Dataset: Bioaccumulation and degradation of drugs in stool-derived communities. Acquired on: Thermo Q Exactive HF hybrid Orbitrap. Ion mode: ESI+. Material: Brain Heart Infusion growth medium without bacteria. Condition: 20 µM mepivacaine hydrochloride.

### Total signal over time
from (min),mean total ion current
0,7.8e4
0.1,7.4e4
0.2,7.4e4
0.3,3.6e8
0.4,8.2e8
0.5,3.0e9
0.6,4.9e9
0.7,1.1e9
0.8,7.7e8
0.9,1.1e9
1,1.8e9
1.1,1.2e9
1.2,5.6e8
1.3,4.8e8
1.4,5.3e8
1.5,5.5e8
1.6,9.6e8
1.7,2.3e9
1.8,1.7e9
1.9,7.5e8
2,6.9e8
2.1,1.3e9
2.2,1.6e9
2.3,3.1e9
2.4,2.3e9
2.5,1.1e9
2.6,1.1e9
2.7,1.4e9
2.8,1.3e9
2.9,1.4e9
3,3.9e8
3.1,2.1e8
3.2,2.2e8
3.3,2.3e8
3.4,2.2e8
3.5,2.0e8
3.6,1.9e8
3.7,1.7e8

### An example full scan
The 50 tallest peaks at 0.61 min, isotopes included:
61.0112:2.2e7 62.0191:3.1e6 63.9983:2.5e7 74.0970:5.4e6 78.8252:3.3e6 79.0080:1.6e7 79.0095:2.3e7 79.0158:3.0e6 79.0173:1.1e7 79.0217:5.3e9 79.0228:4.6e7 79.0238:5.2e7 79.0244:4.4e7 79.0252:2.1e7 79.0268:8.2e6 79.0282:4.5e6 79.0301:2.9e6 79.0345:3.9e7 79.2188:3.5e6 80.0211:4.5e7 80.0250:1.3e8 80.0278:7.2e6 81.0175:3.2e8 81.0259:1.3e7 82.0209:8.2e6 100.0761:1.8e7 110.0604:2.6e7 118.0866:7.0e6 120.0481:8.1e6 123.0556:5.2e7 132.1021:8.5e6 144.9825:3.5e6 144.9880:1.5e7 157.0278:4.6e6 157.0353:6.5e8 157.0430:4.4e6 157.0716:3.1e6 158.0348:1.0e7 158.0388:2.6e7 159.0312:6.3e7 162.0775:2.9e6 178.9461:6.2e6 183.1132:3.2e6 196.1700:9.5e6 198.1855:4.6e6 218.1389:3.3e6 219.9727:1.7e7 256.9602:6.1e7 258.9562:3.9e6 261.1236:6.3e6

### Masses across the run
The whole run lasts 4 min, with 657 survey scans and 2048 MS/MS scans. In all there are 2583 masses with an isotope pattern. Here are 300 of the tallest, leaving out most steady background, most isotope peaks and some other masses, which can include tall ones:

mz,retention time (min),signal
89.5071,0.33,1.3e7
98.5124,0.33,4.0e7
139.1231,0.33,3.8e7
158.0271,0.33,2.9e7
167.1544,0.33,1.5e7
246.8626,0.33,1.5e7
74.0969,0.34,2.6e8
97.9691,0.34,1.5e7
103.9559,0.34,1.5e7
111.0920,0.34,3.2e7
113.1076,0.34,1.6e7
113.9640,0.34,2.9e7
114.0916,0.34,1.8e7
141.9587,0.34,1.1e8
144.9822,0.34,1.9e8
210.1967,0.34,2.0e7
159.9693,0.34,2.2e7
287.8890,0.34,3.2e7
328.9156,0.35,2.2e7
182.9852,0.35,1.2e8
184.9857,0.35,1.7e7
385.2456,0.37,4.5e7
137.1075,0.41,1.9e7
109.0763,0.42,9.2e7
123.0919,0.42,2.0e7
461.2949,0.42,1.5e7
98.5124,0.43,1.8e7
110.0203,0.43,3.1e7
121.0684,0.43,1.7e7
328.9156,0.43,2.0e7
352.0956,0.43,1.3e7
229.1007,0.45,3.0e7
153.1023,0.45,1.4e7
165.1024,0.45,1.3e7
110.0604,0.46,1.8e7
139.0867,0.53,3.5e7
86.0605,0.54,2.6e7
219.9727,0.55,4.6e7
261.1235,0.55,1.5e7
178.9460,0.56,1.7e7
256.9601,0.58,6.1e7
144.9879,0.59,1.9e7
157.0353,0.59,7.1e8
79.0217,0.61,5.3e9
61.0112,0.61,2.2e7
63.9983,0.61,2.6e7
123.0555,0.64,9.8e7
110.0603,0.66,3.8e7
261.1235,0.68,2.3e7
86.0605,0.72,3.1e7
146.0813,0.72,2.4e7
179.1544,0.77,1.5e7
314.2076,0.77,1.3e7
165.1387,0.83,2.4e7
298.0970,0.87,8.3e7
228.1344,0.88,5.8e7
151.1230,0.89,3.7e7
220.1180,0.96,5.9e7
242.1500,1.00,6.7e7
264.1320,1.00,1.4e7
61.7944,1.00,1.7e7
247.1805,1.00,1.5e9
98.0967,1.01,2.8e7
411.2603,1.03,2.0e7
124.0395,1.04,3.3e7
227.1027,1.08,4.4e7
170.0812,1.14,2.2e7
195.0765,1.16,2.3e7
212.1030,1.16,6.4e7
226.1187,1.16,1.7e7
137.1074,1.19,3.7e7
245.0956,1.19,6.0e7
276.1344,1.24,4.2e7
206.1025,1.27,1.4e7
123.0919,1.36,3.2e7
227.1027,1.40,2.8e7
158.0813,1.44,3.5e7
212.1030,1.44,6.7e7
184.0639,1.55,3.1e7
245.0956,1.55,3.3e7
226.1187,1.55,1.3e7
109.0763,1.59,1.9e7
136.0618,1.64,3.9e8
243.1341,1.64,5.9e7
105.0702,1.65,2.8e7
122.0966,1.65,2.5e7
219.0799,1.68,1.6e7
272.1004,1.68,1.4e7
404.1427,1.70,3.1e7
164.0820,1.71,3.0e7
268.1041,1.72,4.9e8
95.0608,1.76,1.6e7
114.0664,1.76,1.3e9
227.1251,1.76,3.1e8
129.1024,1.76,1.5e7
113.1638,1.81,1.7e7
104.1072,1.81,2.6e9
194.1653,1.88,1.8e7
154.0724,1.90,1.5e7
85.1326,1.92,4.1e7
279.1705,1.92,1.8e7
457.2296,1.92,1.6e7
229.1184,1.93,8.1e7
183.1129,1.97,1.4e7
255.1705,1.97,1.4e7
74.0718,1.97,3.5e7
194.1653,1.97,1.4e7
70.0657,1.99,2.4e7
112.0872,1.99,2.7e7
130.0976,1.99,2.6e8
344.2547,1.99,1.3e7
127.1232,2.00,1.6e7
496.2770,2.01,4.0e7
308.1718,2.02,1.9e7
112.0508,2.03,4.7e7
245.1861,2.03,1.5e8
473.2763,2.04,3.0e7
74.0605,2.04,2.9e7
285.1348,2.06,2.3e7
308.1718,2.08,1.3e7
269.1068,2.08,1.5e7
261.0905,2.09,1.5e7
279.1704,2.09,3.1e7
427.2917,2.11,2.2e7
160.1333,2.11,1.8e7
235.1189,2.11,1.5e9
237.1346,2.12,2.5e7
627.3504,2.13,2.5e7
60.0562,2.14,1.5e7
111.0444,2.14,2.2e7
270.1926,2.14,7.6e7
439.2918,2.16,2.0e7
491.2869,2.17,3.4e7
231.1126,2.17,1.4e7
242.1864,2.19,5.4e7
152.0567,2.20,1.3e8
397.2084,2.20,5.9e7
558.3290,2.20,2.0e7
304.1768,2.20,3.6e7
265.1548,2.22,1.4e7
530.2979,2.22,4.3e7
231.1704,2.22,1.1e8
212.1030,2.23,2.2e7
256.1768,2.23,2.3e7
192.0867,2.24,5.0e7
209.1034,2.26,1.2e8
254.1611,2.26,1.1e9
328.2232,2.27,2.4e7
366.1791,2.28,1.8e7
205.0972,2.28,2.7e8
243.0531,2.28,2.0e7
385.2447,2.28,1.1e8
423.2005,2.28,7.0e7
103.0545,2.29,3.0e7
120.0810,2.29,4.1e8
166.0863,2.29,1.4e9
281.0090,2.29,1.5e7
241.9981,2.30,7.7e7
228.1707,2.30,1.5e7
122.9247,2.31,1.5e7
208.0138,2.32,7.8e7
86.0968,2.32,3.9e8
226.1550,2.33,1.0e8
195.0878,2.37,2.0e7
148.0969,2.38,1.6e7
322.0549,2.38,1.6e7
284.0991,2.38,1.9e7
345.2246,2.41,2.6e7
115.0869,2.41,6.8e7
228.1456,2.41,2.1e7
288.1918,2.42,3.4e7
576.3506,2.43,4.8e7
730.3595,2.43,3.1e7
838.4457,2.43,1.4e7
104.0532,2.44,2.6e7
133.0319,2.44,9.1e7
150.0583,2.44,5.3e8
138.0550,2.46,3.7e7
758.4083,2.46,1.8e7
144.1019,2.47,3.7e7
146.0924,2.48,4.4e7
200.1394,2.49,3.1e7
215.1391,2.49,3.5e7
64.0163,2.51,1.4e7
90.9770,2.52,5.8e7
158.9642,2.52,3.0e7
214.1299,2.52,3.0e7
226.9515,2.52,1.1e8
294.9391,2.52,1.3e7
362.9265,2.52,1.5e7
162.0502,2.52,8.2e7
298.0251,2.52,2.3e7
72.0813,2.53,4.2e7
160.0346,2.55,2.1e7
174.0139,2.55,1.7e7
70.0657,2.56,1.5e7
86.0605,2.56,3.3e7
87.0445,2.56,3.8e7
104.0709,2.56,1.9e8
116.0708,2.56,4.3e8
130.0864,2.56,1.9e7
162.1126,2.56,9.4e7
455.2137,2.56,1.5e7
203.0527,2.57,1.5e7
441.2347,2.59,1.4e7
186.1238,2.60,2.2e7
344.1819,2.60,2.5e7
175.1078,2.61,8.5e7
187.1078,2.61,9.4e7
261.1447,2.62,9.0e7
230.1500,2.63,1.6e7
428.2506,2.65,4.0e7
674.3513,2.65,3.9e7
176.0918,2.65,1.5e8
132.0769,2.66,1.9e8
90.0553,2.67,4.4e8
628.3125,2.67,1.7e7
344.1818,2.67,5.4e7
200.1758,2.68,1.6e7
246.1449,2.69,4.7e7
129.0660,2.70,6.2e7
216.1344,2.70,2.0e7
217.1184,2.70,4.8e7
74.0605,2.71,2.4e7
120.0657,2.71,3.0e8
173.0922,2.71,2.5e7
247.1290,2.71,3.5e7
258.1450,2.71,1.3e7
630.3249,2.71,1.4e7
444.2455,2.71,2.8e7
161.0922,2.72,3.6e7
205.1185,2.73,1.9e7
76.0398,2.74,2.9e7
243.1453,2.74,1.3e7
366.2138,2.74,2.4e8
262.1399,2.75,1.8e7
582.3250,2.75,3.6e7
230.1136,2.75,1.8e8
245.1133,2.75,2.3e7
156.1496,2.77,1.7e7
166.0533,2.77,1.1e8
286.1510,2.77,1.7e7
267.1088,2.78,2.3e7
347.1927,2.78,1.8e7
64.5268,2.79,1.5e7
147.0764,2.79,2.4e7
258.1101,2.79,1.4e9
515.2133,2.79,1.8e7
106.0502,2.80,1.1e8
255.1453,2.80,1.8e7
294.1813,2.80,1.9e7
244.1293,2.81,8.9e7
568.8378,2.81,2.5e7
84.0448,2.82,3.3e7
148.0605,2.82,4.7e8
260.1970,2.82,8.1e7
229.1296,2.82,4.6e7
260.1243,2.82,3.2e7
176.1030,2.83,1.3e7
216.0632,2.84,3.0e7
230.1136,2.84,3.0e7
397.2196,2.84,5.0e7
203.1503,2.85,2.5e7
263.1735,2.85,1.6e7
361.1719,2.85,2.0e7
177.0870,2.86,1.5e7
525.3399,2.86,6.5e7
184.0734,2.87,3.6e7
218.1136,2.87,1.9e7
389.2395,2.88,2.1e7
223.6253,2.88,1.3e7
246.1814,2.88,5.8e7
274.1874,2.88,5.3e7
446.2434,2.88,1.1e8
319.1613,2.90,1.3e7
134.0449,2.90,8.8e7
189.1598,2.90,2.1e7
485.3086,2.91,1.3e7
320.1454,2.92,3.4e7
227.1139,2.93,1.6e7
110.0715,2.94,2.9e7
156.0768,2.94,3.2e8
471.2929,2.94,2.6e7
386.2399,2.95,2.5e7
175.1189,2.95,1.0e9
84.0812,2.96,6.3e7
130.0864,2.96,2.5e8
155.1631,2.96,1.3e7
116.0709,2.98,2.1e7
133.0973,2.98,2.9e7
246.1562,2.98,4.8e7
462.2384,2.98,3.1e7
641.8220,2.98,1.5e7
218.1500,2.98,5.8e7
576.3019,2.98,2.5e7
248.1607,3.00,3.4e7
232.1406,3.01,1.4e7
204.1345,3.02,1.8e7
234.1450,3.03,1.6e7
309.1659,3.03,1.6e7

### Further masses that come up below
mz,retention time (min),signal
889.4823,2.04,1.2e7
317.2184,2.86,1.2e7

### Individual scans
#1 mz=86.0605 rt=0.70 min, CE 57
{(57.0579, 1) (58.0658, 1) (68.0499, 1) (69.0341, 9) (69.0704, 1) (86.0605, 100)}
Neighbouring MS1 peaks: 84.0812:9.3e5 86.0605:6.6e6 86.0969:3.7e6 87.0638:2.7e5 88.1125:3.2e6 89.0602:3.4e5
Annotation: [M+H]+ of C4H7NO; a weak lead is 2-Pyrrolidinone, OC1=NCCC1 or something close to it. Estimated probability 0.65.
Chance of each structure:
- 2-Pyrrolidinone, OC1=NCCC1 as [M+H]+: 44%
- gamma-Aminobutyric acid, NCCCC(=O)O as [M+H-H2O]+: 5%
- none of these: 51%
Peak formulas, by exact mass:
- m/z 58.0658 C3H8N+
- m/z 68.0499 C4H6N+
- m/z 69.0341 C4H5O+
- m/z 86.0605 precursor

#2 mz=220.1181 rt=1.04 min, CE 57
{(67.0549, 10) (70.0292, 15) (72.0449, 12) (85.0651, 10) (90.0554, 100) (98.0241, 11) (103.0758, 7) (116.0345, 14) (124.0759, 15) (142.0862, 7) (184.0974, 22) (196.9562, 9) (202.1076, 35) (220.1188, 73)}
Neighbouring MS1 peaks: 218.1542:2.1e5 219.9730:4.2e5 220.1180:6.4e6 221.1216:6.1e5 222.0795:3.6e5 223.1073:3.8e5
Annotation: Level 2: pantothenic acid | C9H17NO5 | [M+H]+ | CC(C)(CO)C(O)C(=O)NCCC(=O)O. (Organic oxygen compounds / Organooxygen compounds).
Peak formulas, by exact mass:
- m/z 67.0549 C5H7+
- m/z 70.0292 C3H4NO+
- m/z 72.0449 C3H6NO+
- m/z 85.0651 C5H9O+
- m/z 90.0554 C3H8NO2+
- m/z 98.0241 C4H4NO2+
- m/z 103.0758 C5H11O2+
- m/z 116.0345 C4H6NO3+
- m/z 124.0759 C7H10NO+
- m/z 142.0862 C7H12NO2+
- m/z 184.0974 C9H14NO3+
- m/z 202.1076 C9H16NO4+
- m/z 220.1188 precursor

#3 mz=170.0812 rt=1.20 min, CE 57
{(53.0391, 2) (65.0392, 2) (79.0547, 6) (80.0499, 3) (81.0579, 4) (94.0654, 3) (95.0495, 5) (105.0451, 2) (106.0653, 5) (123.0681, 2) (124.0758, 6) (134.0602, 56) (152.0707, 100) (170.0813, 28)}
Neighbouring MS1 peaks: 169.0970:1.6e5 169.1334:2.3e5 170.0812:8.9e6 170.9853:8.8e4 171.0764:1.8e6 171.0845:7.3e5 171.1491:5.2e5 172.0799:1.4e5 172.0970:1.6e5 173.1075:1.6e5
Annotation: Putatively pyridoxine (C8H11NO3, [M+H]+): Cc1ncc(CO)c(CO)c1O. Compound class: Organoheterocyclic compounds / Pyridines and derivatives.
Peak formulas, by exact mass:
- m/z 79.0547 C6H7+
- m/z 80.0499 C5H6N+
- m/z 94.0654 C6H8N+
- m/z 95.0495 C6H7O+
- m/z 106.0653 C7H8N+
- m/z 124.0758 C7H10NO+
- m/z 134.0602 C8H8NO+
- m/z 152.0707 C8H10NO2+
- m/z 170.0813 precursor

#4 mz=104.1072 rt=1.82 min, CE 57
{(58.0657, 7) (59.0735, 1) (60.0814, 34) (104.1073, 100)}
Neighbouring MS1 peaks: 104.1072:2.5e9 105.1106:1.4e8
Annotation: Best structure, with high confidence: Choline, C[N+](C)(C)CCO (C5H14NO, [M]+). Estimated probability 0.93. Class: Organonitrogen compounds.
Chance of each structure for C5H14NO [M]+:
- Choline, C[N+](C)(C)CCO: 93%
- none of these: 7%
Peak formulas, by exact mass:
- m/z 58.0657 C3H8N+ dimethyliminium
- m/z 60.0814 C3H10N+ protonated trimethylamine
- m/z 104.1073 precursor

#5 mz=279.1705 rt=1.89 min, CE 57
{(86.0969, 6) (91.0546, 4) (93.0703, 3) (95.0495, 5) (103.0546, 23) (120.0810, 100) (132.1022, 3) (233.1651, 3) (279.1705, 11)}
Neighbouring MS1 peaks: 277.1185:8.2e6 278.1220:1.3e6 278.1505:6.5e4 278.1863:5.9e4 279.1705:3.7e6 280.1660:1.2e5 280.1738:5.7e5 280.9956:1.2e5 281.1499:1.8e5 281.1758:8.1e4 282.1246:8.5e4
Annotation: [M+H]+ of C15H22N2O3; a weak lead is 2-[[(2S)-2-amino-3-phenylpropanoyl]amino]hexanoic acid, CCCCC(NC(=O)C(N)Cc1ccccc1)C(=O)O or something close to it. Estimated probability 0.52. Class: Carboxylic acids and derivatives.
Peak formulas, by exact mass:
- m/z 86.0969 C5H12N+
- m/z 91.0546 C7H7+
- m/z 95.0495 C6H7O+
- m/z 103.0546 C8H7+
- m/z 120.0810 C8H10N+
- m/z 279.1705 precursor

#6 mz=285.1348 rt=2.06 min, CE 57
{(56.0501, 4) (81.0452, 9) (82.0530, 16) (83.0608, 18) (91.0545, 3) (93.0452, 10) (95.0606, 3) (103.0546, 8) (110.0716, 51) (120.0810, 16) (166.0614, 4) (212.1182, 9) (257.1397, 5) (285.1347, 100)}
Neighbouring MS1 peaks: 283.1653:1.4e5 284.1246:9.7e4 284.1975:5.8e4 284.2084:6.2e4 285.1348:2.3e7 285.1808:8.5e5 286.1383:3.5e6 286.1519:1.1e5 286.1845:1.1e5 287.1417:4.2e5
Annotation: [M+H]+ of C15H16N4O2; a weak lead is CYCLO(-HIS-PHE), O=C1NC(Cc2cnc[nH]2)C(=O)NC1Cc1ccccc1 or something close to it. Estimated probability 0.70. Class: Carboxylic acids and derivatives.
Peak formulas, by exact mass:
- m/z 56.0501 C3H6N+
- m/z 81.0452 C4H5N2+
- m/z 83.0608 C4H7N2+
- m/z 91.0545 C7H7+
- m/z 93.0452 C5H5N2+
- m/z 95.0606 C5H7N2+
- m/z 103.0546 C8H7+
- m/z 110.0716 C5H8N3+
- m/z 120.0810 C8H10N+
- m/z 166.0614 C7H8N3O2+
- m/z 212.1182 C13H14N3+
- m/z 257.1397 C14H17N4O+
- m/z 285.1347 precursor

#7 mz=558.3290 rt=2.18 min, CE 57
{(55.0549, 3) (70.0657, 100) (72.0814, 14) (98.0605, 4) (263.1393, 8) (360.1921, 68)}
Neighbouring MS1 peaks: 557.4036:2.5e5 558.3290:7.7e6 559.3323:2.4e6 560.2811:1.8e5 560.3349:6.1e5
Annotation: [M+H]+ of C29H43N5O6; probably CC(C)C(N)C(=O)NC(C(=O)N1CCCC1C(=O)N1CCCC1C(=O)NC(Cc1ccccc1)C(=O)O)C(C)C or a near isomer. Estimated probability 0.78. Class: Polypeptides.
Peak formulas, by exact mass:
- m/z 70.0657 C4H8N+
- m/z 72.0814 C4H10N+
- m/z 263.1393 C14H19N2O3+
- m/z 360.1921 C19H26N3O4+

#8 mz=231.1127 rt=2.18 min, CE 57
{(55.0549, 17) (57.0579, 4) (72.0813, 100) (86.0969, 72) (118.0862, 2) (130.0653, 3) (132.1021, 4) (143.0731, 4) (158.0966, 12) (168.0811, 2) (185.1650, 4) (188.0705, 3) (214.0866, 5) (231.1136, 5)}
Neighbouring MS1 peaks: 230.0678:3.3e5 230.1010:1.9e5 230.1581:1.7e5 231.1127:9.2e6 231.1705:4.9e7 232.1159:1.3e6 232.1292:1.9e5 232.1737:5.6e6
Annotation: Likely Tetrahydroharman-3-carboxylic acid, CC1NC(C(=O)O)Cc2c1[nH]c1ccccc21 (C13H14N2O2, [M+H]+). Estimated probability 0.81. The spectrum may be mixed.
Chance of each structure for C13H14N2O2 [M+H]+:
- Tetrahydroharman-3-carboxylic acid, CC1NC(C(=O)O)Cc2c1[nH]c1ccccc21: 81%
- none of these: 19%
Peak formulas, by exact mass:
- m/z 55.0549 C4H7+
- m/z 72.0813 C4H10N+
- m/z 158.0966 C11H12N+
- m/z 214.0866 C13H12NO2+
- m/z 231.1136 precursor

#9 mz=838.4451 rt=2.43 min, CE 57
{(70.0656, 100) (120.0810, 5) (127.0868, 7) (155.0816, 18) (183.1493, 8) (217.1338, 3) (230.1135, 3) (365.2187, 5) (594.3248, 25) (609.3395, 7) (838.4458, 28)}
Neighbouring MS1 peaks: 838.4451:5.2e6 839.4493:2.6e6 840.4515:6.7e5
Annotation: [M+H]+ of C41H59N9O10; a weak lead is CCC(C)C(NC(=O)C1CCCN1C(=O)CNC(=O)C1CCCN1C(=O)C(Cc1ccccc1)NC(=O)C1CCCN1)C(=O)N1CCCC1C(=O)NC(CC(N)=O)C(=O)O or something close to it. Estimated probability 0.50.
Chance of each structure for C41H59N9O10 [M+H]+:
- CCC(C)C(NC(=O)C1CCCN1C(=O)CNC(=O)C1CCCN1C(=O)C(Cc1ccccc1)NC(=O)C1CCCN1)C(=O)N1CCCC1C(=O)NC(CC(N)=O)C(=O)O: 42%
- CC(C)CC(NC(=O)C1CCCN1C(=O)CNC(=O)C1CCCN1C(=O)C(Cc1ccccc1)NC(=O)C1CCCN1)C(=O)N1CCCC1C(=O)NC(CC(N)=O)C(=O)O (in silico): 3%
- none of these: 55%
Peak formulas, by exact mass:
- m/z 70.0656 C4H8N+
- m/z 120.0810 C8H10N+
- m/z 127.0868 C6H11N2O+
- m/z 155.0816 C7H11N2O2+
- m/z 183.1493 C10H19N2O+
- m/z 838.4458 precursor

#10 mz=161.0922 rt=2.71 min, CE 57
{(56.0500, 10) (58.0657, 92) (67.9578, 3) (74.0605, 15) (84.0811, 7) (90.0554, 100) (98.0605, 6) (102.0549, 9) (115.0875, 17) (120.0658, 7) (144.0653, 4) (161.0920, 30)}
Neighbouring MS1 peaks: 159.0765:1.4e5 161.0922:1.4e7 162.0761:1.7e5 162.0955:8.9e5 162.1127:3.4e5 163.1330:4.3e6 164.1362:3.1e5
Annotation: [M+H]+ of C6H12N2O3; probably alanyl-L-alanine, CC(N)C(=O)NC(C)C(=O)O or a near isomer. Estimated probability 0.71. Class: Carboxylic acids and derivatives.
Peak formulas, by exact mass:
- m/z 56.0500 C3H6N+
- m/z 58.0657 C3H8N+
- m/z 74.0605 C3H8NO+
- m/z 84.0811 C5H10N+
- m/z 90.0554 C3H8NO2+
- m/z 98.0605 C5H8NO+
- m/z 102.0549 C4H8NO2+
- m/z 115.0875 C5H11N2O+
- m/z 120.0658 C4H10NO3+
- m/z 161.0920 precursor

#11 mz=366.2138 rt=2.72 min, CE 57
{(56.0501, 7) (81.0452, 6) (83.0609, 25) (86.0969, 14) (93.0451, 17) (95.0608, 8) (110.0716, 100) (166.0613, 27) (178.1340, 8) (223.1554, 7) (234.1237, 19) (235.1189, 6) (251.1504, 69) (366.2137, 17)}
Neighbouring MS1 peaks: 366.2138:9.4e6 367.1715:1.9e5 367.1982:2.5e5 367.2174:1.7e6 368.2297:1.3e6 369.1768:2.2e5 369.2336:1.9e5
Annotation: [M+H]+ of C17H27N5O4; a weak lead is CC(C)CC(N)C(=O)NC(Cc1cnc[nH]1)C(=O)N1CCCC1C(=O)O or something close to it. Estimated probability 0.52.
Chance of each structure for C17H27N5O4 [M+H]+:
- CC(C)CC(N)C(=O)NC(Cc1cnc[nH]1)C(=O)N1CCCC1C(=O)O: 39%
- CCC(C)C(N)C(=O)NC(Cc1cnc[nH]1)C(=O)N1CCCC1C(=O)O: 17%
- none of these: 44%
Peak formulas, by exact mass:
- m/z 56.0501 C3H6N+
- m/z 81.0452 C4H5N2+
- m/z 83.0609 C4H7N2+
- m/z 86.0969 C5H12N+
- m/z 93.0451 C5H5N2+
- m/z 95.0608 C5H7N2+
- m/z 110.0716 C5H8N3+
- m/z 166.0613 C7H8N3O2+
- m/z 178.1340 C10H16N3+
- m/z 223.1554 C11H19N4O+
- m/z 234.1237 C12H16N3O2+
- m/z 235.1189 C11H15N4O2+
- m/z 251.1504 C12H19N4O2+
- m/z 366.2137 precursor

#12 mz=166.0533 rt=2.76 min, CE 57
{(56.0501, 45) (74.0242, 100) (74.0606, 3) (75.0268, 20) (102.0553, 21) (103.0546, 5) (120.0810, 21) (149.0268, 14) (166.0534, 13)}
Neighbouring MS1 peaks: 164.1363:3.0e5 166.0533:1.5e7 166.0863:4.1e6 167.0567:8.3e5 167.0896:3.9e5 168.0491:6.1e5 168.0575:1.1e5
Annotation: Methionine sulfoxide, C5H11NO3S, [M+H]+, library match (level 2). SMILES CS(=O)CCC(N)C(=O)O. (Organic acids and derivatives > Carboxylic acids and derivatives).
Peak formulas, by exact mass:
- m/z 56.0501 C3H6N+
- m/z 74.0242 C2H4NO2+
- m/z 74.0606 C3H8NO+
- m/z 102.0553 C4H8NO2+
- m/z 149.0268 C5H9O3S+
- m/z 166.0534 precursor

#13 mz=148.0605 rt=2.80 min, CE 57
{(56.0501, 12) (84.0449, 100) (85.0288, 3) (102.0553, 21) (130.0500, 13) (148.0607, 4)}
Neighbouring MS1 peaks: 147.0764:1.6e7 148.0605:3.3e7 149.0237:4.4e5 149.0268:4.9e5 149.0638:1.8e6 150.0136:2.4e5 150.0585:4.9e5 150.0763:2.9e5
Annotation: [M+H]+, C5H9NO4, NC(CCC(=O)O)C(=O)O, glutamic acid [level 2]. (Organic acids and derivatives / Carboxylic acids and derivatives).
Peak formulas, by exact mass:
- m/z 56.0501 C3H6N+
- m/z 84.0449 C4H6NO+
- m/z 85.0288 C4H5O2+
- m/z 102.0553 C4H8NO2+
- m/z 130.0500 C5H8NO3+
- m/z 148.0607 precursor

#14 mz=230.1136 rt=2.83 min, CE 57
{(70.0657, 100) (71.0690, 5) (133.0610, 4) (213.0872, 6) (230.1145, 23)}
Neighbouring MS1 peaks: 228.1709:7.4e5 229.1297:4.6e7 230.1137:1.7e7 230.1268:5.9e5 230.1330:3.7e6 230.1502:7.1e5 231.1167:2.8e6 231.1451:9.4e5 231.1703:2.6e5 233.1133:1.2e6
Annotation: [M+H]+ of C9H15N3O4; a weak lead is prolylasparagine, NC(=O)CC(NC(=O)C1CCCN1)C(=O)O or something close to it. Estimated probability 0.69. Class: Peptidomimetics.
Peak formulas, by exact mass:
- m/z 70.0657 C4H8N+
- m/z 133.0610 C4H9N2O3+
- m/z 213.0872 C9H13N2O4+
- m/z 230.1145 precursor

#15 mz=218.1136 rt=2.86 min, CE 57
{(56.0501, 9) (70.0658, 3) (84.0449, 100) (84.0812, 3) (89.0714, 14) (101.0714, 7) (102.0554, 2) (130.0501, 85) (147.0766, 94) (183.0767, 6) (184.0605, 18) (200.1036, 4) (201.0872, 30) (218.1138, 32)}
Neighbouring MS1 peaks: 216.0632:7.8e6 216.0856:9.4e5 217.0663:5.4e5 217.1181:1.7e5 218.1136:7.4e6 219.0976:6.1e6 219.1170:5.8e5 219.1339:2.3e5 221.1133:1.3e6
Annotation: [M+H]+ of C8H15N3O4; a weak lead is Alanyl-l-glutamine, CC(N)C(=O)NC(CCC(N)=O)C(=O)O or something close to it. Estimated probability 0.66. Class: Carboxylic acids and derivatives.
Peak formulas, by exact mass:
- m/z 56.0501 C3H6N+
- m/z 84.0449 C4H6NO+
- m/z 89.0714 C3H9N2O+
- m/z 101.0714 C4H9N2O+
- m/z 130.0501 C5H8NO3+
- m/z 147.0766 C5H11N2O3+
- m/z 183.0767 C8H11N2O3+
- m/z 201.0872 C8H13N2O4+
- m/z 218.1138 precursor

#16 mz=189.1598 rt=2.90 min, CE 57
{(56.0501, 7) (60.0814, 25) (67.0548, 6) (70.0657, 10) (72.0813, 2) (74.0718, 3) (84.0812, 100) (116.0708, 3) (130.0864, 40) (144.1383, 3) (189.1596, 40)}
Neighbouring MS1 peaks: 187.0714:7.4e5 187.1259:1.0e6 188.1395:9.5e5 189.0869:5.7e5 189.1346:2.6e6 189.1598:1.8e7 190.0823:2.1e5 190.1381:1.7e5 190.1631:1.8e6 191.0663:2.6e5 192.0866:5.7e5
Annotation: [M+H]+, C9H20N2O2, C[N+](C)(C)CCCCC(N)C(=O)[O-], Nepsilon,nepsilon,nepsilon-trimethyllysine [level 2]. Compound class: Organic acids and derivatives > Carboxylic acids and derivatives.
Peak formulas, by exact mass:
- m/z 56.0501 C3H6N+
- m/z 60.0814 C3H10N+ protonated trimethylamine
- m/z 67.0548 C5H7+
- m/z 84.0812 C5H10N+
- m/z 130.0864 C6H12NO2+
- m/z 144.1383 C8H18NO+
- m/z 189.1596 precursor

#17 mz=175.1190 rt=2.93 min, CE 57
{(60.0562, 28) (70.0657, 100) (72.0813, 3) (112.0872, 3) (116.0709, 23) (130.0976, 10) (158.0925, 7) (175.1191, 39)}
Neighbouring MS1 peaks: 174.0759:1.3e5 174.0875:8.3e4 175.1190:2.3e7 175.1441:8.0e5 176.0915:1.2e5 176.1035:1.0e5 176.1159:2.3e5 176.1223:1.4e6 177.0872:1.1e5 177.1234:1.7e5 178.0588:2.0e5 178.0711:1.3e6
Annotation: Neutral formula C6H14N4O2 ([M+H]+); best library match Arginine, SMILES N=C(N)NCCCC(N)C(=O)O. Class: Carboxylic acids and derivatives.
Peak formulas, by exact mass:
- m/z 70.0657 C4H8N+
- m/z 72.0813 C4H10N+
- m/z 112.0872 C5H10N3+
- m/z 116.0709 C5H10NO2+
- m/z 130.0976 C5H12N3O+
- m/z 158.0925 C6H12N3O2+
- m/z 175.1191 precursor

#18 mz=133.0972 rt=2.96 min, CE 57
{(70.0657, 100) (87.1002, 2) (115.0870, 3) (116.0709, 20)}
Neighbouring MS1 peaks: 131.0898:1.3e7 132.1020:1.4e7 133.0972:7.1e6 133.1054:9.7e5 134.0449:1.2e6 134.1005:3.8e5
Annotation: Likely Ornithine, NCCCC(N)C(=O)O (C5H12N2O2, [M+H]+). Estimated probability 0.83. Class: Carboxylic acids and derivatives.
Chance of each structure for C5H12N2O2 [M+H]+:
- Ornithine, NCCCC(N)C(=O)O: 83%
- none of these: 17%
Peak formulas, by exact mass:
- m/z 70.0657 C4H8N+
- m/z 116.0709 C5H10NO2+

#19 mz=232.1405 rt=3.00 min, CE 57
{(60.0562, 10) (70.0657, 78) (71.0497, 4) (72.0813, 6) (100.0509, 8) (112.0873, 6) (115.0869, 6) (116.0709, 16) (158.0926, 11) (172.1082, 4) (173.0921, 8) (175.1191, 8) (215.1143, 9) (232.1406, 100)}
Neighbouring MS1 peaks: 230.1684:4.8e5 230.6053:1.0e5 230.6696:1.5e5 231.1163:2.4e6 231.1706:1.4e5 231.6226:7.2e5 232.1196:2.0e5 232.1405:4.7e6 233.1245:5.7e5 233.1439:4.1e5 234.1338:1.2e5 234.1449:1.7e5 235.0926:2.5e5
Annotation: [M+H]+ of C8H17N5O3; a weak lead is Gly-Arg, N=C(N)NCCCC(NC(=O)CN)C(=O)O or something close to it. Estimated probability 0.66. Class: Carboxylic acids and derivatives.
Peak formulas, by exact mass:
- m/z 70.0657 C4H8N+
- m/z 71.0497 C4H7O+
- m/z 72.0813 C4H10N+
- m/z 100.0509 C3H6N3O+
- m/z 112.0873 C5H10N3+
- m/z 115.0869 C5H11N2O+
- m/z 116.0709 C5H10NO2+
- m/z 158.0926 C6H12N3O2+
- m/z 172.1082 C7H14N3O2+
- m/z 173.0921 C7H13N2O3+
- m/z 175.1191 C6H15N4O2+
- m/z 215.1143 C8H15N4O3+
- m/z 232.1406 precursor

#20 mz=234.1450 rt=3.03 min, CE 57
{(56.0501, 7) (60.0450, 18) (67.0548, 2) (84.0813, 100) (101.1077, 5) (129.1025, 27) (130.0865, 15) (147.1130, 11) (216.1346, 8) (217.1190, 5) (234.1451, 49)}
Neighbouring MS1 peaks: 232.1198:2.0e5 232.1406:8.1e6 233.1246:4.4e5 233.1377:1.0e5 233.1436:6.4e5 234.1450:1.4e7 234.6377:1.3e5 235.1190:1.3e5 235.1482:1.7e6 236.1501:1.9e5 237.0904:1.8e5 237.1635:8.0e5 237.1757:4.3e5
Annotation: [M+H]+ of C9H19N3O4; probably Seryl-lysine, NCCCCC(NC(=O)C(N)CO)C(=O)O or a near isomer. Estimated probability 0.78. Class: Carboxylic acids and derivatives.
Peak formulas, by exact mass:
- m/z 56.0501 C3H6N+
- m/z 60.0450 C2H6NO+
- m/z 84.0813 C5H10N+
- m/z 101.1077 C5H13N2+
- m/z 129.1025 C6H13N2O+
- m/z 130.0865 C6H12NO2+
- m/z 147.1130 C6H15N2O2+
- m/z 216.1346 C9H18N3O3+
- m/z 217.1190 C9H17N2O4+
- m/z 234.1451 precursor

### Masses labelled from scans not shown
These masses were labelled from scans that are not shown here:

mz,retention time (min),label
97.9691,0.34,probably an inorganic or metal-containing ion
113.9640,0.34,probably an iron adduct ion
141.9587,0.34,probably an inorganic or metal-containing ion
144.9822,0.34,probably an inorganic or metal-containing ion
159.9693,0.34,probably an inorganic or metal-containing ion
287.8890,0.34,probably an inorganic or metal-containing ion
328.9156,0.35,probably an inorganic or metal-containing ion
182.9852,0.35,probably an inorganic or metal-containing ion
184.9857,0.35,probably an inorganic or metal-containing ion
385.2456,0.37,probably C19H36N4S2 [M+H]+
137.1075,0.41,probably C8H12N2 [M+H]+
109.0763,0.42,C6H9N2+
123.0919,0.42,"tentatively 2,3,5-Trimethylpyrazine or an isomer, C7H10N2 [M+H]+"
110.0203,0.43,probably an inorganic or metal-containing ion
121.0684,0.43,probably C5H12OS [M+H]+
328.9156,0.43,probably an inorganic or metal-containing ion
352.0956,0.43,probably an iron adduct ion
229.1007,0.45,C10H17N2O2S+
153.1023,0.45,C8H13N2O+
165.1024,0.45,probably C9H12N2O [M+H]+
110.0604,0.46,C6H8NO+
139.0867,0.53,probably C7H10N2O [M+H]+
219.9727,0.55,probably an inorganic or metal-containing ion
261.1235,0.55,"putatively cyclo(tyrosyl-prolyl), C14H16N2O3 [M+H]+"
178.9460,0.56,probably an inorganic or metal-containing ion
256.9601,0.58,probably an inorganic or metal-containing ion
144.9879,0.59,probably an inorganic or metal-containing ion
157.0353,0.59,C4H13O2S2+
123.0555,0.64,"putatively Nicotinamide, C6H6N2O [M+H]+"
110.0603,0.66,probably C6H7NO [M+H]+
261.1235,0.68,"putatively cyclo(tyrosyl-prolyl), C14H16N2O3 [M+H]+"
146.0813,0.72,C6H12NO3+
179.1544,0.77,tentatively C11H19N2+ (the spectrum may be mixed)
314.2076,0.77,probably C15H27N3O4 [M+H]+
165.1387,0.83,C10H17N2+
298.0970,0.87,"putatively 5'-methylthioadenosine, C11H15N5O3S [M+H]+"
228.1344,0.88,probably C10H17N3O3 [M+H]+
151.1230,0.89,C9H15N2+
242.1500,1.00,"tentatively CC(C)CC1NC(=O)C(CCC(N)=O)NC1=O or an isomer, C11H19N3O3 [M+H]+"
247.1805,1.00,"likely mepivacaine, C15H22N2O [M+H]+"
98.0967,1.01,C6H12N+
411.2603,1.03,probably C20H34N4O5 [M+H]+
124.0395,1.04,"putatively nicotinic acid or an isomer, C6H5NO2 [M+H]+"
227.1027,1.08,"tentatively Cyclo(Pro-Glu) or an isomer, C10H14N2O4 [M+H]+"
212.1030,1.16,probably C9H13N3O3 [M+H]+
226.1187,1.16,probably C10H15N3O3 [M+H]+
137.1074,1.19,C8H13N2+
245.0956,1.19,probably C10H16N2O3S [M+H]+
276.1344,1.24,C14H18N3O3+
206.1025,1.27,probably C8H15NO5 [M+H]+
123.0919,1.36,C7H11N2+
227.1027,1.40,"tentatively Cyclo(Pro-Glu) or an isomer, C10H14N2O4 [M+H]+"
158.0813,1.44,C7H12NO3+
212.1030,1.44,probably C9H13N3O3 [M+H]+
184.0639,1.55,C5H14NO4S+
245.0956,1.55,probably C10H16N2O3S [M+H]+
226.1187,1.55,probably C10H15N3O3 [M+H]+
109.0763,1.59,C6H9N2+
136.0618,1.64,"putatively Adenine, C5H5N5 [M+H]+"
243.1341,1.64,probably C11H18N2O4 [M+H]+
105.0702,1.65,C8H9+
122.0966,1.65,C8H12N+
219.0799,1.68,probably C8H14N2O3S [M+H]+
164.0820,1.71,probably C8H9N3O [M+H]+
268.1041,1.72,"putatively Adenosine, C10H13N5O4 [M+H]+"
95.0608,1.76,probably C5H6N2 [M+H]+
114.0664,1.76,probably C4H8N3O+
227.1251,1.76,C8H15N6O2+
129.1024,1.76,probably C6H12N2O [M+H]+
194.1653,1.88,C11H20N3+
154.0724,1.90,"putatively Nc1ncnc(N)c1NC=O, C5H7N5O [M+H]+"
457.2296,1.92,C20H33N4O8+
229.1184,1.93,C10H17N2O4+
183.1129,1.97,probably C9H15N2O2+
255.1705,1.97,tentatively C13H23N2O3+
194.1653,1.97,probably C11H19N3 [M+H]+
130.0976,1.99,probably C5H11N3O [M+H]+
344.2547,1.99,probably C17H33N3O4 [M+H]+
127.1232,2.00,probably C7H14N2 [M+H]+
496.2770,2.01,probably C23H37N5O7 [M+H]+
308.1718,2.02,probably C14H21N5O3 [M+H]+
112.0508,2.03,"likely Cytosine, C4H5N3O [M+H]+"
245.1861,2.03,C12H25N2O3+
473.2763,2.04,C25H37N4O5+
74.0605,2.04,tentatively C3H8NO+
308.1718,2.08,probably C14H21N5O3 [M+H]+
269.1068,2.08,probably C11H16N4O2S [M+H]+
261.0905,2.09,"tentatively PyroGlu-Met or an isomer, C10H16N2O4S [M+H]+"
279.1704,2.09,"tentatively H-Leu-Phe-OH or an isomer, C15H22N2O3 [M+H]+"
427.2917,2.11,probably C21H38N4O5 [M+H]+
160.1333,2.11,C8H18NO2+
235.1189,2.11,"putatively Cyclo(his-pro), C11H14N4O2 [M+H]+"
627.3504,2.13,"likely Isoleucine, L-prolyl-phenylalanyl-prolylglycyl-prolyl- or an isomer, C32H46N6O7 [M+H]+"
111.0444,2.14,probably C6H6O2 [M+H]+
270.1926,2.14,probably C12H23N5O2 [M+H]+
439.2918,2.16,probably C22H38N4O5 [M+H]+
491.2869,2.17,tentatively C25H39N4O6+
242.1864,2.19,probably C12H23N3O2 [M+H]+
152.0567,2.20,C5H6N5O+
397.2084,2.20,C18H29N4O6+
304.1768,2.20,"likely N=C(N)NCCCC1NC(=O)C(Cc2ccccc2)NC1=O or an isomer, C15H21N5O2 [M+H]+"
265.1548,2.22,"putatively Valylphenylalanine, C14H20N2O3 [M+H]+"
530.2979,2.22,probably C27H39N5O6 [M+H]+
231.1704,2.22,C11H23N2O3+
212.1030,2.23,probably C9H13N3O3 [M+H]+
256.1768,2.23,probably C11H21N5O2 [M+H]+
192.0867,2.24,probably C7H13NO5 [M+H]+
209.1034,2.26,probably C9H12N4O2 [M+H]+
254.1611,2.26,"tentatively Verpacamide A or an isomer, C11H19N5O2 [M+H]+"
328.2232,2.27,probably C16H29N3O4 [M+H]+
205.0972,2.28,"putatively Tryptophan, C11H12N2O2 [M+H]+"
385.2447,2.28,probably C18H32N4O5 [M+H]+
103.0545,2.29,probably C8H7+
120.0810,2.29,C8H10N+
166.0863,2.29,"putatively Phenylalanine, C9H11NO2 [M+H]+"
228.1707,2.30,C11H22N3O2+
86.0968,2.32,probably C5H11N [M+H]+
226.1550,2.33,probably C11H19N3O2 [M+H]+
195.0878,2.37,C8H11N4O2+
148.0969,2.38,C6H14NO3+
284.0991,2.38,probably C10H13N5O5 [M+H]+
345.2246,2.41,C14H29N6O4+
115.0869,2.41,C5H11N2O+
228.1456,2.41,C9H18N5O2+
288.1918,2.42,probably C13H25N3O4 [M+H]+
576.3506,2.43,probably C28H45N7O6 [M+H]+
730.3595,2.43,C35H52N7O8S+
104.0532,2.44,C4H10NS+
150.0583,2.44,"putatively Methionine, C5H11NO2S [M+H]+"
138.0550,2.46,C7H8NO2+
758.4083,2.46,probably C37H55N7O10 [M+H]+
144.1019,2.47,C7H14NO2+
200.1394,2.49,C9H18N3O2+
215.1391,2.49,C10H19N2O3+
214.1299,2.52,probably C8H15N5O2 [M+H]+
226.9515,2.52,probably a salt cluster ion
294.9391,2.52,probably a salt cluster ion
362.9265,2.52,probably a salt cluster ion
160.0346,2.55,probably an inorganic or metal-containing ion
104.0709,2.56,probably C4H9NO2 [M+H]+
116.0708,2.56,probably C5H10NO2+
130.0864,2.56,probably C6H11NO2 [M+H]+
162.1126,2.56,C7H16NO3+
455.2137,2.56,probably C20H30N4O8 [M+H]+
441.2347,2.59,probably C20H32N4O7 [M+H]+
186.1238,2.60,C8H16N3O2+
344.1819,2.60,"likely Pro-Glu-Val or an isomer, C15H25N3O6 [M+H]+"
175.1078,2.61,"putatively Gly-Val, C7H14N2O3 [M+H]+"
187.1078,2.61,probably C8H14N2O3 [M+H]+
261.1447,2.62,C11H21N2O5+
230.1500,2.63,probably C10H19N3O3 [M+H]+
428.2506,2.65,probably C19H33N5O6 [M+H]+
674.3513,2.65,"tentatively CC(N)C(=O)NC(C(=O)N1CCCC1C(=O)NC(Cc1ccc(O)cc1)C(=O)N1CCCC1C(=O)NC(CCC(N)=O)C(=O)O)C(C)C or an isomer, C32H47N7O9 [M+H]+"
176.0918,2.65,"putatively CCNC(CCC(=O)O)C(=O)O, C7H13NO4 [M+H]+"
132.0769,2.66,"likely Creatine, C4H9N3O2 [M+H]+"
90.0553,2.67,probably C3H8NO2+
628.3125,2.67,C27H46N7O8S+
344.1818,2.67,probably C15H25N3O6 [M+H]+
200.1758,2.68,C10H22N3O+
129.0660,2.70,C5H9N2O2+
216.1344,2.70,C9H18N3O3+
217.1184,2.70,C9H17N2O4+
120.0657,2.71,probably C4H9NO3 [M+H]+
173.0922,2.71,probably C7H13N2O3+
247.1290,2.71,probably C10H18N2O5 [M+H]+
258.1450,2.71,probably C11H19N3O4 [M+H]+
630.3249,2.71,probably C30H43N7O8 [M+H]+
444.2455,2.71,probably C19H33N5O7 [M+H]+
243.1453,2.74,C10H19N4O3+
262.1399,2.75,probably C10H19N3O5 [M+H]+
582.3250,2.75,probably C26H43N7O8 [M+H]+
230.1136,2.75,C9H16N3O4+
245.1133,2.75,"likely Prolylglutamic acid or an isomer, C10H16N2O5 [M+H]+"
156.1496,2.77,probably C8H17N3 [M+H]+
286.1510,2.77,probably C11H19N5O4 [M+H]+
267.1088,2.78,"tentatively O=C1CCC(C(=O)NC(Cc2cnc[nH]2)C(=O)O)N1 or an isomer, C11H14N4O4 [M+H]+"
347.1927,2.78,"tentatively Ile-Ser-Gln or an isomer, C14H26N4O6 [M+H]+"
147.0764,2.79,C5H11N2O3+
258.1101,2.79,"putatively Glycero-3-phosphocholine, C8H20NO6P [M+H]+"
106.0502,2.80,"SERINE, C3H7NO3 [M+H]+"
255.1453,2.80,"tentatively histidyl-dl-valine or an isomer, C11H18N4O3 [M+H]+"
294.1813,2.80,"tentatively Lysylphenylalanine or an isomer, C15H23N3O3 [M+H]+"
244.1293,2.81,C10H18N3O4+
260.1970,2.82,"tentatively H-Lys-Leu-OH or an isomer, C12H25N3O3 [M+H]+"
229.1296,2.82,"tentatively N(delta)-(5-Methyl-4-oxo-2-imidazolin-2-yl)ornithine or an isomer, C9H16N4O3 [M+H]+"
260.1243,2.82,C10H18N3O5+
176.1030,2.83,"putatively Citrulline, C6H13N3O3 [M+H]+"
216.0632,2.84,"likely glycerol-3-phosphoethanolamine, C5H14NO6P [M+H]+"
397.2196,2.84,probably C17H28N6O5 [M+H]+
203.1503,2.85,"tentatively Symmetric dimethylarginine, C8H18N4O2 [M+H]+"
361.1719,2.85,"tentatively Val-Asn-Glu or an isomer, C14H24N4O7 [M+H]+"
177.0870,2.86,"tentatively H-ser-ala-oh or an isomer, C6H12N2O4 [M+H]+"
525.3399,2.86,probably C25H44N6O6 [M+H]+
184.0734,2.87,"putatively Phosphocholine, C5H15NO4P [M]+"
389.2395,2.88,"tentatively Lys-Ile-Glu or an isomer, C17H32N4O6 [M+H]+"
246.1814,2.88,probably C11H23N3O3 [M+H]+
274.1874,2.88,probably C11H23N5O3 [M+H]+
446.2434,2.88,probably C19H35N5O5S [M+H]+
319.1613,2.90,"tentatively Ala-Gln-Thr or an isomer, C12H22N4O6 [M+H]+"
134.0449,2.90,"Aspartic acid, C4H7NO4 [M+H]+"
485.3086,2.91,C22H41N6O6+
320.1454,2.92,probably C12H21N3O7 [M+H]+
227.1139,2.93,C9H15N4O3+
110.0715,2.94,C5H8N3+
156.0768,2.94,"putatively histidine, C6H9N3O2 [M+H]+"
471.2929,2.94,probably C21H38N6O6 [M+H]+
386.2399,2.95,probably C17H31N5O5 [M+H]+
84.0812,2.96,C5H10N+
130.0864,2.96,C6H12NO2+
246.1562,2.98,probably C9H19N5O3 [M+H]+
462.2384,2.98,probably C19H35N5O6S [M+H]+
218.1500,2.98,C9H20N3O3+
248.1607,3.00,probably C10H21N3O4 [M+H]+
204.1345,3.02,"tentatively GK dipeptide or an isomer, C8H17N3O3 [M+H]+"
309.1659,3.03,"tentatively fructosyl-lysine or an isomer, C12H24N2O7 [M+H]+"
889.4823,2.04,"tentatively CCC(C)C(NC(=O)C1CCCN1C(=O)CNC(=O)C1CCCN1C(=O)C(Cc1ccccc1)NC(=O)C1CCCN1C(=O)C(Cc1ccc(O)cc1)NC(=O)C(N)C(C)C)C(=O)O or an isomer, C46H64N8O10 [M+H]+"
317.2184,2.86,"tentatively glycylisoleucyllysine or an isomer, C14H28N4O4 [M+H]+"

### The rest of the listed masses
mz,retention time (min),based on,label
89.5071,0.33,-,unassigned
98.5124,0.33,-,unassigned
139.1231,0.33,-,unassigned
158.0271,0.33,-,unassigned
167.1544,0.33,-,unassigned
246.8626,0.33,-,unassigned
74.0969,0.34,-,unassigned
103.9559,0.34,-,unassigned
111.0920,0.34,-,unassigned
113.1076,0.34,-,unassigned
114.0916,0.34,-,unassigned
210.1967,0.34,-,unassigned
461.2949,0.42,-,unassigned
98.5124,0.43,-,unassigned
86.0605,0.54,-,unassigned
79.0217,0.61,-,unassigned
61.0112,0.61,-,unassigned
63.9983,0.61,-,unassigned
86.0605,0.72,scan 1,"tentatively 2-Pyrrolidinone or an isomer, C4H7NO [M+H]+"
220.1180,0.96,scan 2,"putatively pantothenic acid, C9H17NO5 [M+H]+"
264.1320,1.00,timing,probably [M+Na]+ of the molecule that gives 242.1500 (tentatively CC(C)CC1NC(=O)C(CCC(N)=O)NC1=O or an isomer)
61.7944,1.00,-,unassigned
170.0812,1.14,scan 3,"putatively pyridoxine, C8H11NO3 [M+H]+"
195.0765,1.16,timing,probably [M+H-NH3]+ of the molecule that gives 212.1030 (C9H13N3O3)
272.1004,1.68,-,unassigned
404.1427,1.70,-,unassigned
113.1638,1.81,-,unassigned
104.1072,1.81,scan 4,"Choline, C5H14NO [M]+"
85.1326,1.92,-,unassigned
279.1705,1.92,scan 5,"tentatively 2-[[(2S)-2-amino-3-phenylpropanoyl]amino]hexanoic acid or an isomer, C15H22N2O3 [M+H]+"
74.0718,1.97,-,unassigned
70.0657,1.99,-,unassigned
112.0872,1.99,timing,probably [M+H-H2O]+ of the molecule that gives 130.0976 (C5H11N3O)
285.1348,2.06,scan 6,"tentatively CYCLO(-HIS-PHE) or an isomer, C15H16N4O2 [M+H]+"
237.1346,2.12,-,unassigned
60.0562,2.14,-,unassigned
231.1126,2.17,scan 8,"likely Tetrahydroharman-3-carboxylic acid, C13H14N2O2 [M+H]+ (the spectrum may be mixed)"
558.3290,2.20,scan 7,"likely CC(C)C(N)C(=O)NC(C(=O)N1CCCC1C(=O)N1CCCC1C(=O)NC(Cc1ccccc1)C(=O)O)C(C)C or an isomer, C29H43N5O6 [M+H]+"
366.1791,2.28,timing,probably [M+K]+ of the molecule that gives 328.2232 (C16H29N3O4)
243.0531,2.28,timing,probably [M+K]+ of the molecule that gives 205.0972 (putatively Tryptophan)
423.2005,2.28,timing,probably [M+K]+ of the molecule that gives 385.2447 (C18H32N4O5)
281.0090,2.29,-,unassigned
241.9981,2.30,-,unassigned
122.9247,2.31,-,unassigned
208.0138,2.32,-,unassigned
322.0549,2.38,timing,probably [M+K]+ of the molecule that gives 284.0991 (C10H13N5O5)
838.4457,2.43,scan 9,"tentatively CCC(C)C(NC(=O)C1CCCN1C(=O)CNC(=O)C1CCCN1C(=O)C(Cc1ccccc1)NC(=O)C1CCCN1)C(=O)N1CCCC1C(=O)NC(CC(N)=O)C(=O)O or an isomer, C41H59N9O10 [M+H]+"
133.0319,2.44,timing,probably [M+H-NH3]+ of the molecule that gives 150.0583 (putatively Methionine)
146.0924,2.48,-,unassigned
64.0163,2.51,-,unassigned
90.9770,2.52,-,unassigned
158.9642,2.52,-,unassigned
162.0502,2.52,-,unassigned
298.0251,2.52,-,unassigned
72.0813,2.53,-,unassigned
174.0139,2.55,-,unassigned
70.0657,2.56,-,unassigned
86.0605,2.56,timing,probably [M+H-H2O]+ of the molecule that gives 104.0709 (C4H9NO2)
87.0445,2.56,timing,probably [M+H-NH3]+ of the molecule that gives 104.0709 (C4H9NO2)
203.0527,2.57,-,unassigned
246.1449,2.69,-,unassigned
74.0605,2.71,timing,probably an in-source fragment of the molecule that gives 161.0922 (likely alanyl-L-alanine or an isomer)
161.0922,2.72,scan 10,"likely alanyl-L-alanine or an isomer, C6H12N2O3 [M+H]+"
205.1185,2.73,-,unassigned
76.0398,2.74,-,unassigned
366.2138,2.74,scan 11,"tentatively CC(C)CC(N)C(=O)NC(Cc1cnc[nH]1)C(=O)N1CCCC1C(=O)O or an isomer, C17H27N5O4 [M+H]+"
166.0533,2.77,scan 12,"putatively Methionine sulfoxide, C5H11NO3S [M+H]+"
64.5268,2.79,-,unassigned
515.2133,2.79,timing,probably [2M+H]+ of the molecule that gives 258.1101 (putatively Glycero-3-phosphocholine)
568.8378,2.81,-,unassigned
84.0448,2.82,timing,probably an in-source fragment of the molecule that gives 148.0605 (putatively glutamic acid)
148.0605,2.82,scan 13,"putatively glutamic acid, C5H9NO4 [M+H]+"
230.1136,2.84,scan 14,"tentatively prolylasparagine or an isomer, C9H15N3O4 [M+H]+"
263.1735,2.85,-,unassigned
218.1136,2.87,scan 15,"tentatively Alanyl-l-glutamine or an isomer, C8H15N3O4 [M+H]+"
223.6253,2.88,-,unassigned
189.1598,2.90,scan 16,"putatively Nepsilon,nepsilon,nepsilon-trimethyllysine, C9H20N2O2 [M+H]+"
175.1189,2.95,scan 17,"putatively Arginine, C6H14N4O2 [M+H]+"
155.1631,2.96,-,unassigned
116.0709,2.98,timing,probably [M+H-NH3]+ of the molecule that gives 133.0973 (likely Ornithine)
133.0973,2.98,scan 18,"likely Ornithine, C5H12N2O2 [M+H]+"
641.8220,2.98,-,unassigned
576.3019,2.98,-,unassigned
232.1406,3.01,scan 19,"tentatively Gly-Arg or an isomer, C8H17N5O3 [M+H]+"
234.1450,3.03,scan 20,"likely Seryl-lysine or an isomer, C9H19N3O4 [M+H]+"

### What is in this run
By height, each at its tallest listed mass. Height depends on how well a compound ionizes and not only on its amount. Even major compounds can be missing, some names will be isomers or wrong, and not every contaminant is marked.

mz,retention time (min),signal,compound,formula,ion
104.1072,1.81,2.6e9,Choline,C5H14NO,[M]+
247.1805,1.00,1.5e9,likely mepivacaine,C15H22N2O,[M+H]+
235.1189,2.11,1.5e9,putatively Cyclo(his-pro),C11H14N4O2,[M+H]+
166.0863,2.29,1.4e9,putatively Phenylalanine,C9H11NO2,[M+H]+
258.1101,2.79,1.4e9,putatively Glycero-3-phosphocholine,C8H20NO6P,[M+H]+
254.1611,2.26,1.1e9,tentatively Verpacamide A or an isomer,C11H19N5O2,[M+H]+
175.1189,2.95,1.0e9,putatively Arginine,C6H14N4O2,[M+H]+
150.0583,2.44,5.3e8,putatively Methionine,C5H11NO2S,[M+H]+
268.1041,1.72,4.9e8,putatively Adenosine,C10H13N5O4,[M+H]+
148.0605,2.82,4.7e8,putatively glutamic acid,C5H9NO4,[M+H]+
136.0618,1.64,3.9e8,putatively Adenine,C5H5N5,[M+H]+
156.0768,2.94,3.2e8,putatively histidine,C6H9N3O2,[M+H]+
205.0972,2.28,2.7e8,putatively Tryptophan,C11H12N2O2,[M+H]+
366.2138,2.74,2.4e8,tentatively CC(C)CC(N)C(=O)NC(Cc1cnc[nH]1)C(=O)N1CCCC1C(=O)O or an isomer,C17H27N5O4,[M+H]+
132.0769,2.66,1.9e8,likely Creatine,C4H9N3O2,[M+H]+
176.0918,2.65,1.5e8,putatively CCNC(CCC(=O)O)C(=O)O,C7H13NO4,[M+H]+
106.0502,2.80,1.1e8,SERINE,C3H7NO3,[M+H]+
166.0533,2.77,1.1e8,putatively Methionine sulfoxide,C5H11NO3S,[M+H]+
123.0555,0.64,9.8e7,putatively Nicotinamide,C6H6N2O,[M+H]+
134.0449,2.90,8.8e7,Aspartic acid,C4H7NO4,[M+H]+
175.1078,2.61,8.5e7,putatively Gly-Val,C7H14N2O3,[M+H]+
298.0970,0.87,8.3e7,putatively 5'-methylthioadenosine,C11H15N5O3S,[M+H]+
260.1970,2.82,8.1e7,tentatively H-Lys-Leu-OH or an isomer,C12H25N3O3,[M+H]+
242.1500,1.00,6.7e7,tentatively CC(C)CC1NC(=O)C(CCC(N)=O)NC1=O or an isomer,C11H19N3O3,[M+H]+
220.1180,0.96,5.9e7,putatively pantothenic acid,C9H17NO5,[M+H]+
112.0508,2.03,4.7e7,likely Cytosine,C4H5N3O,[M+H]+
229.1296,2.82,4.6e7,tentatively N(delta)-(5-Methyl-4-oxo-2-imidazolin-2-yl)ornithine or an isomer,C9H16N4O3,[M+H]+
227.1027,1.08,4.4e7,tentatively Cyclo(Pro-Glu) or an isomer,C10H14N2O4,[M+H]+
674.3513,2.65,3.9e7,tentatively CC(N)C(=O)NC(C(=O)N1CCCC1C(=O)NC(Cc1ccc(O)cc1)C(=O)N1CCCC1C(=O)NC(CCC(N)=O)C(=O)O)C(C)C or an isomer,C32H47N7O9,[M+H]+
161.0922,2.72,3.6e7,likely alanyl-L-alanine or an isomer,C6H12N2O3,[M+H]+
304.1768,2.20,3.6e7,likely N=C(N)NCCCC1NC(=O)C(Cc2ccccc2)NC1=O or an isomer,C15H21N5O2,[M+H]+
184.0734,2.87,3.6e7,putatively Phosphocholine,C5H15NO4P,[M]+
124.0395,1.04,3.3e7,putatively nicotinic acid or an isomer,C6H5NO2,[M+H]+
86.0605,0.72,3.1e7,tentatively 2-Pyrrolidinone or an isomer,C4H7NO,[M+H]+
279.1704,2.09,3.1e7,tentatively H-Leu-Phe-OH or an isomer,C15H22N2O3,[M+H]+
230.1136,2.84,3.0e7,tentatively prolylasparagine or an isomer,C9H15N3O4,[M+H]+
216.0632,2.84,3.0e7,likely glycerol-3-phosphoethanolamine,C5H14NO6P,[M+H]+
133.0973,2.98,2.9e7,likely Ornithine,C5H12N2O2,[M+H]+
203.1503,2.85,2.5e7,tentatively Symmetric dimethylarginine,C8H18N4O2,[M+H]+
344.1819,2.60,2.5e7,likely Pro-Glu-Val or an isomer,C15H25N3O6,[M+H]+
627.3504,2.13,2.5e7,"likely Isoleucine, L-prolyl-phenylalanyl-prolylglycyl-prolyl- or an isomer",C32H46N6O7,[M+H]+
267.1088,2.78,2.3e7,tentatively O=C1CCC(C(=O)NC(Cc2cnc[nH]2)C(=O)O)N1 or an isomer,C11H14N4O4,[M+H]+
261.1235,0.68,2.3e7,putatively cyclo(tyrosyl-prolyl),C14H16N2O3,[M+H]+
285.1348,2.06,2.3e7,tentatively CYCLO(-HIS-PHE) or an isomer,C15H16N4O2,[M+H]+
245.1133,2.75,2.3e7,likely Prolylglutamic acid or an isomer,C10H16N2O5,[M+H]+
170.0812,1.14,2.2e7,putatively pyridoxine,C8H11NO3,[M+H]+
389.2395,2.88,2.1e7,tentatively Lys-Ile-Glu or an isomer,C17H32N4O6,[M+H]+
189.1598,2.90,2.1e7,"putatively Nepsilon,nepsilon,nepsilon-trimethyllysine",C9H20N2O2,[M+H]+
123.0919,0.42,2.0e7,"tentatively 2,3,5-Trimethylpyrazine or an isomer",C7H10N2,[M+H]+
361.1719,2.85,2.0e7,tentatively Val-Asn-Glu or an isomer,C14H24N4O7,[M+H]+
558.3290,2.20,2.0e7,likely CC(C)C(N)C(=O)NC(C(=O)N1CCCC1C(=O)N1CCCC1C(=O)NC(Cc1ccccc1)C(=O)O)C(C)C or an isomer,C29H43N5O6,[M+H]+
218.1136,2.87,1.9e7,tentatively Alanyl-l-glutamine or an isomer,C8H15N3O4,[M+H]+
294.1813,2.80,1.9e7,tentatively Lysylphenylalanine or an isomer,C15H23N3O3,[M+H]+
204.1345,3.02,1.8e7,tentatively GK dipeptide or an isomer,C8H17N3O3,[M+H]+
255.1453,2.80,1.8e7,tentatively histidyl-dl-valine or an isomer,C11H18N4O3,[M+H]+
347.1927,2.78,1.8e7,tentatively Ile-Ser-Gln or an isomer,C14H26N4O6,[M+H]+
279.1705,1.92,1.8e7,tentatively 2-[[(2S)-2-amino-3-phenylpropanoyl]amino]hexanoic acid or an isomer,C15H22N2O3,[M+H]+
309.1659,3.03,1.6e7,tentatively fructosyl-lysine or an isomer,C12H24N2O7,[M+H]+
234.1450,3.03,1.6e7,likely Seryl-lysine or an isomer,C9H19N3O4,[M+H]+
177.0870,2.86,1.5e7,tentatively H-ser-ala-oh or an isomer,C6H12N2O4,[M+H]+
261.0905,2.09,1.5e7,tentatively PyroGlu-Met or an isomer,C10H16N2O4S,[M+H]+
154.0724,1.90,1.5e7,putatively Nc1ncnc(N)c1NC=O,C5H7N5O,[M+H]+
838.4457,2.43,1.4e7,tentatively CCC(C)C(NC(=O)C1CCCN1C(=O)CNC(=O)C1CCCN1C(=O)C(Cc1ccccc1)NC(=O)C1CCCN1)C(=O)N1CCCC1C(=O)NC(CC(N)=O)C(=O)O or an isomer,C41H59N9O10,[M+H]+
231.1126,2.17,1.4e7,likely Tetrahydroharman-3-carboxylic acid (the spectrum may be mixed),C13H14N2O2,[M+H]+
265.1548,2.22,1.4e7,putatively Valylphenylalanine,C14H20N2O3,[M+H]+
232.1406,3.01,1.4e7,tentatively Gly-Arg or an isomer,C8H17N5O3,[M+H]+
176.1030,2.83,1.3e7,putatively Citrulline,C6H13N3O3,[M+H]+
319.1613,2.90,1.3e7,tentatively Ala-Gln-Thr or an isomer,C12H22N4O6,[M+H]+
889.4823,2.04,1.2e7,tentatively CCC(C)C(NC(=O)C1CCCN1C(=O)CNC(=O)C1CCCN1C(=O)C(Cc1ccccc1)NC(=O)C1CCCN1C(=O)C(Cc1ccc(O)cc1)NC(=O)C(N)C(C)C)C(=O)O or an isomer,C46H64N8O10,[M+H]+
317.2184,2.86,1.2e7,tentatively glycylisoleucyllysine or an isomer,C14H28N4O4,[M+H]+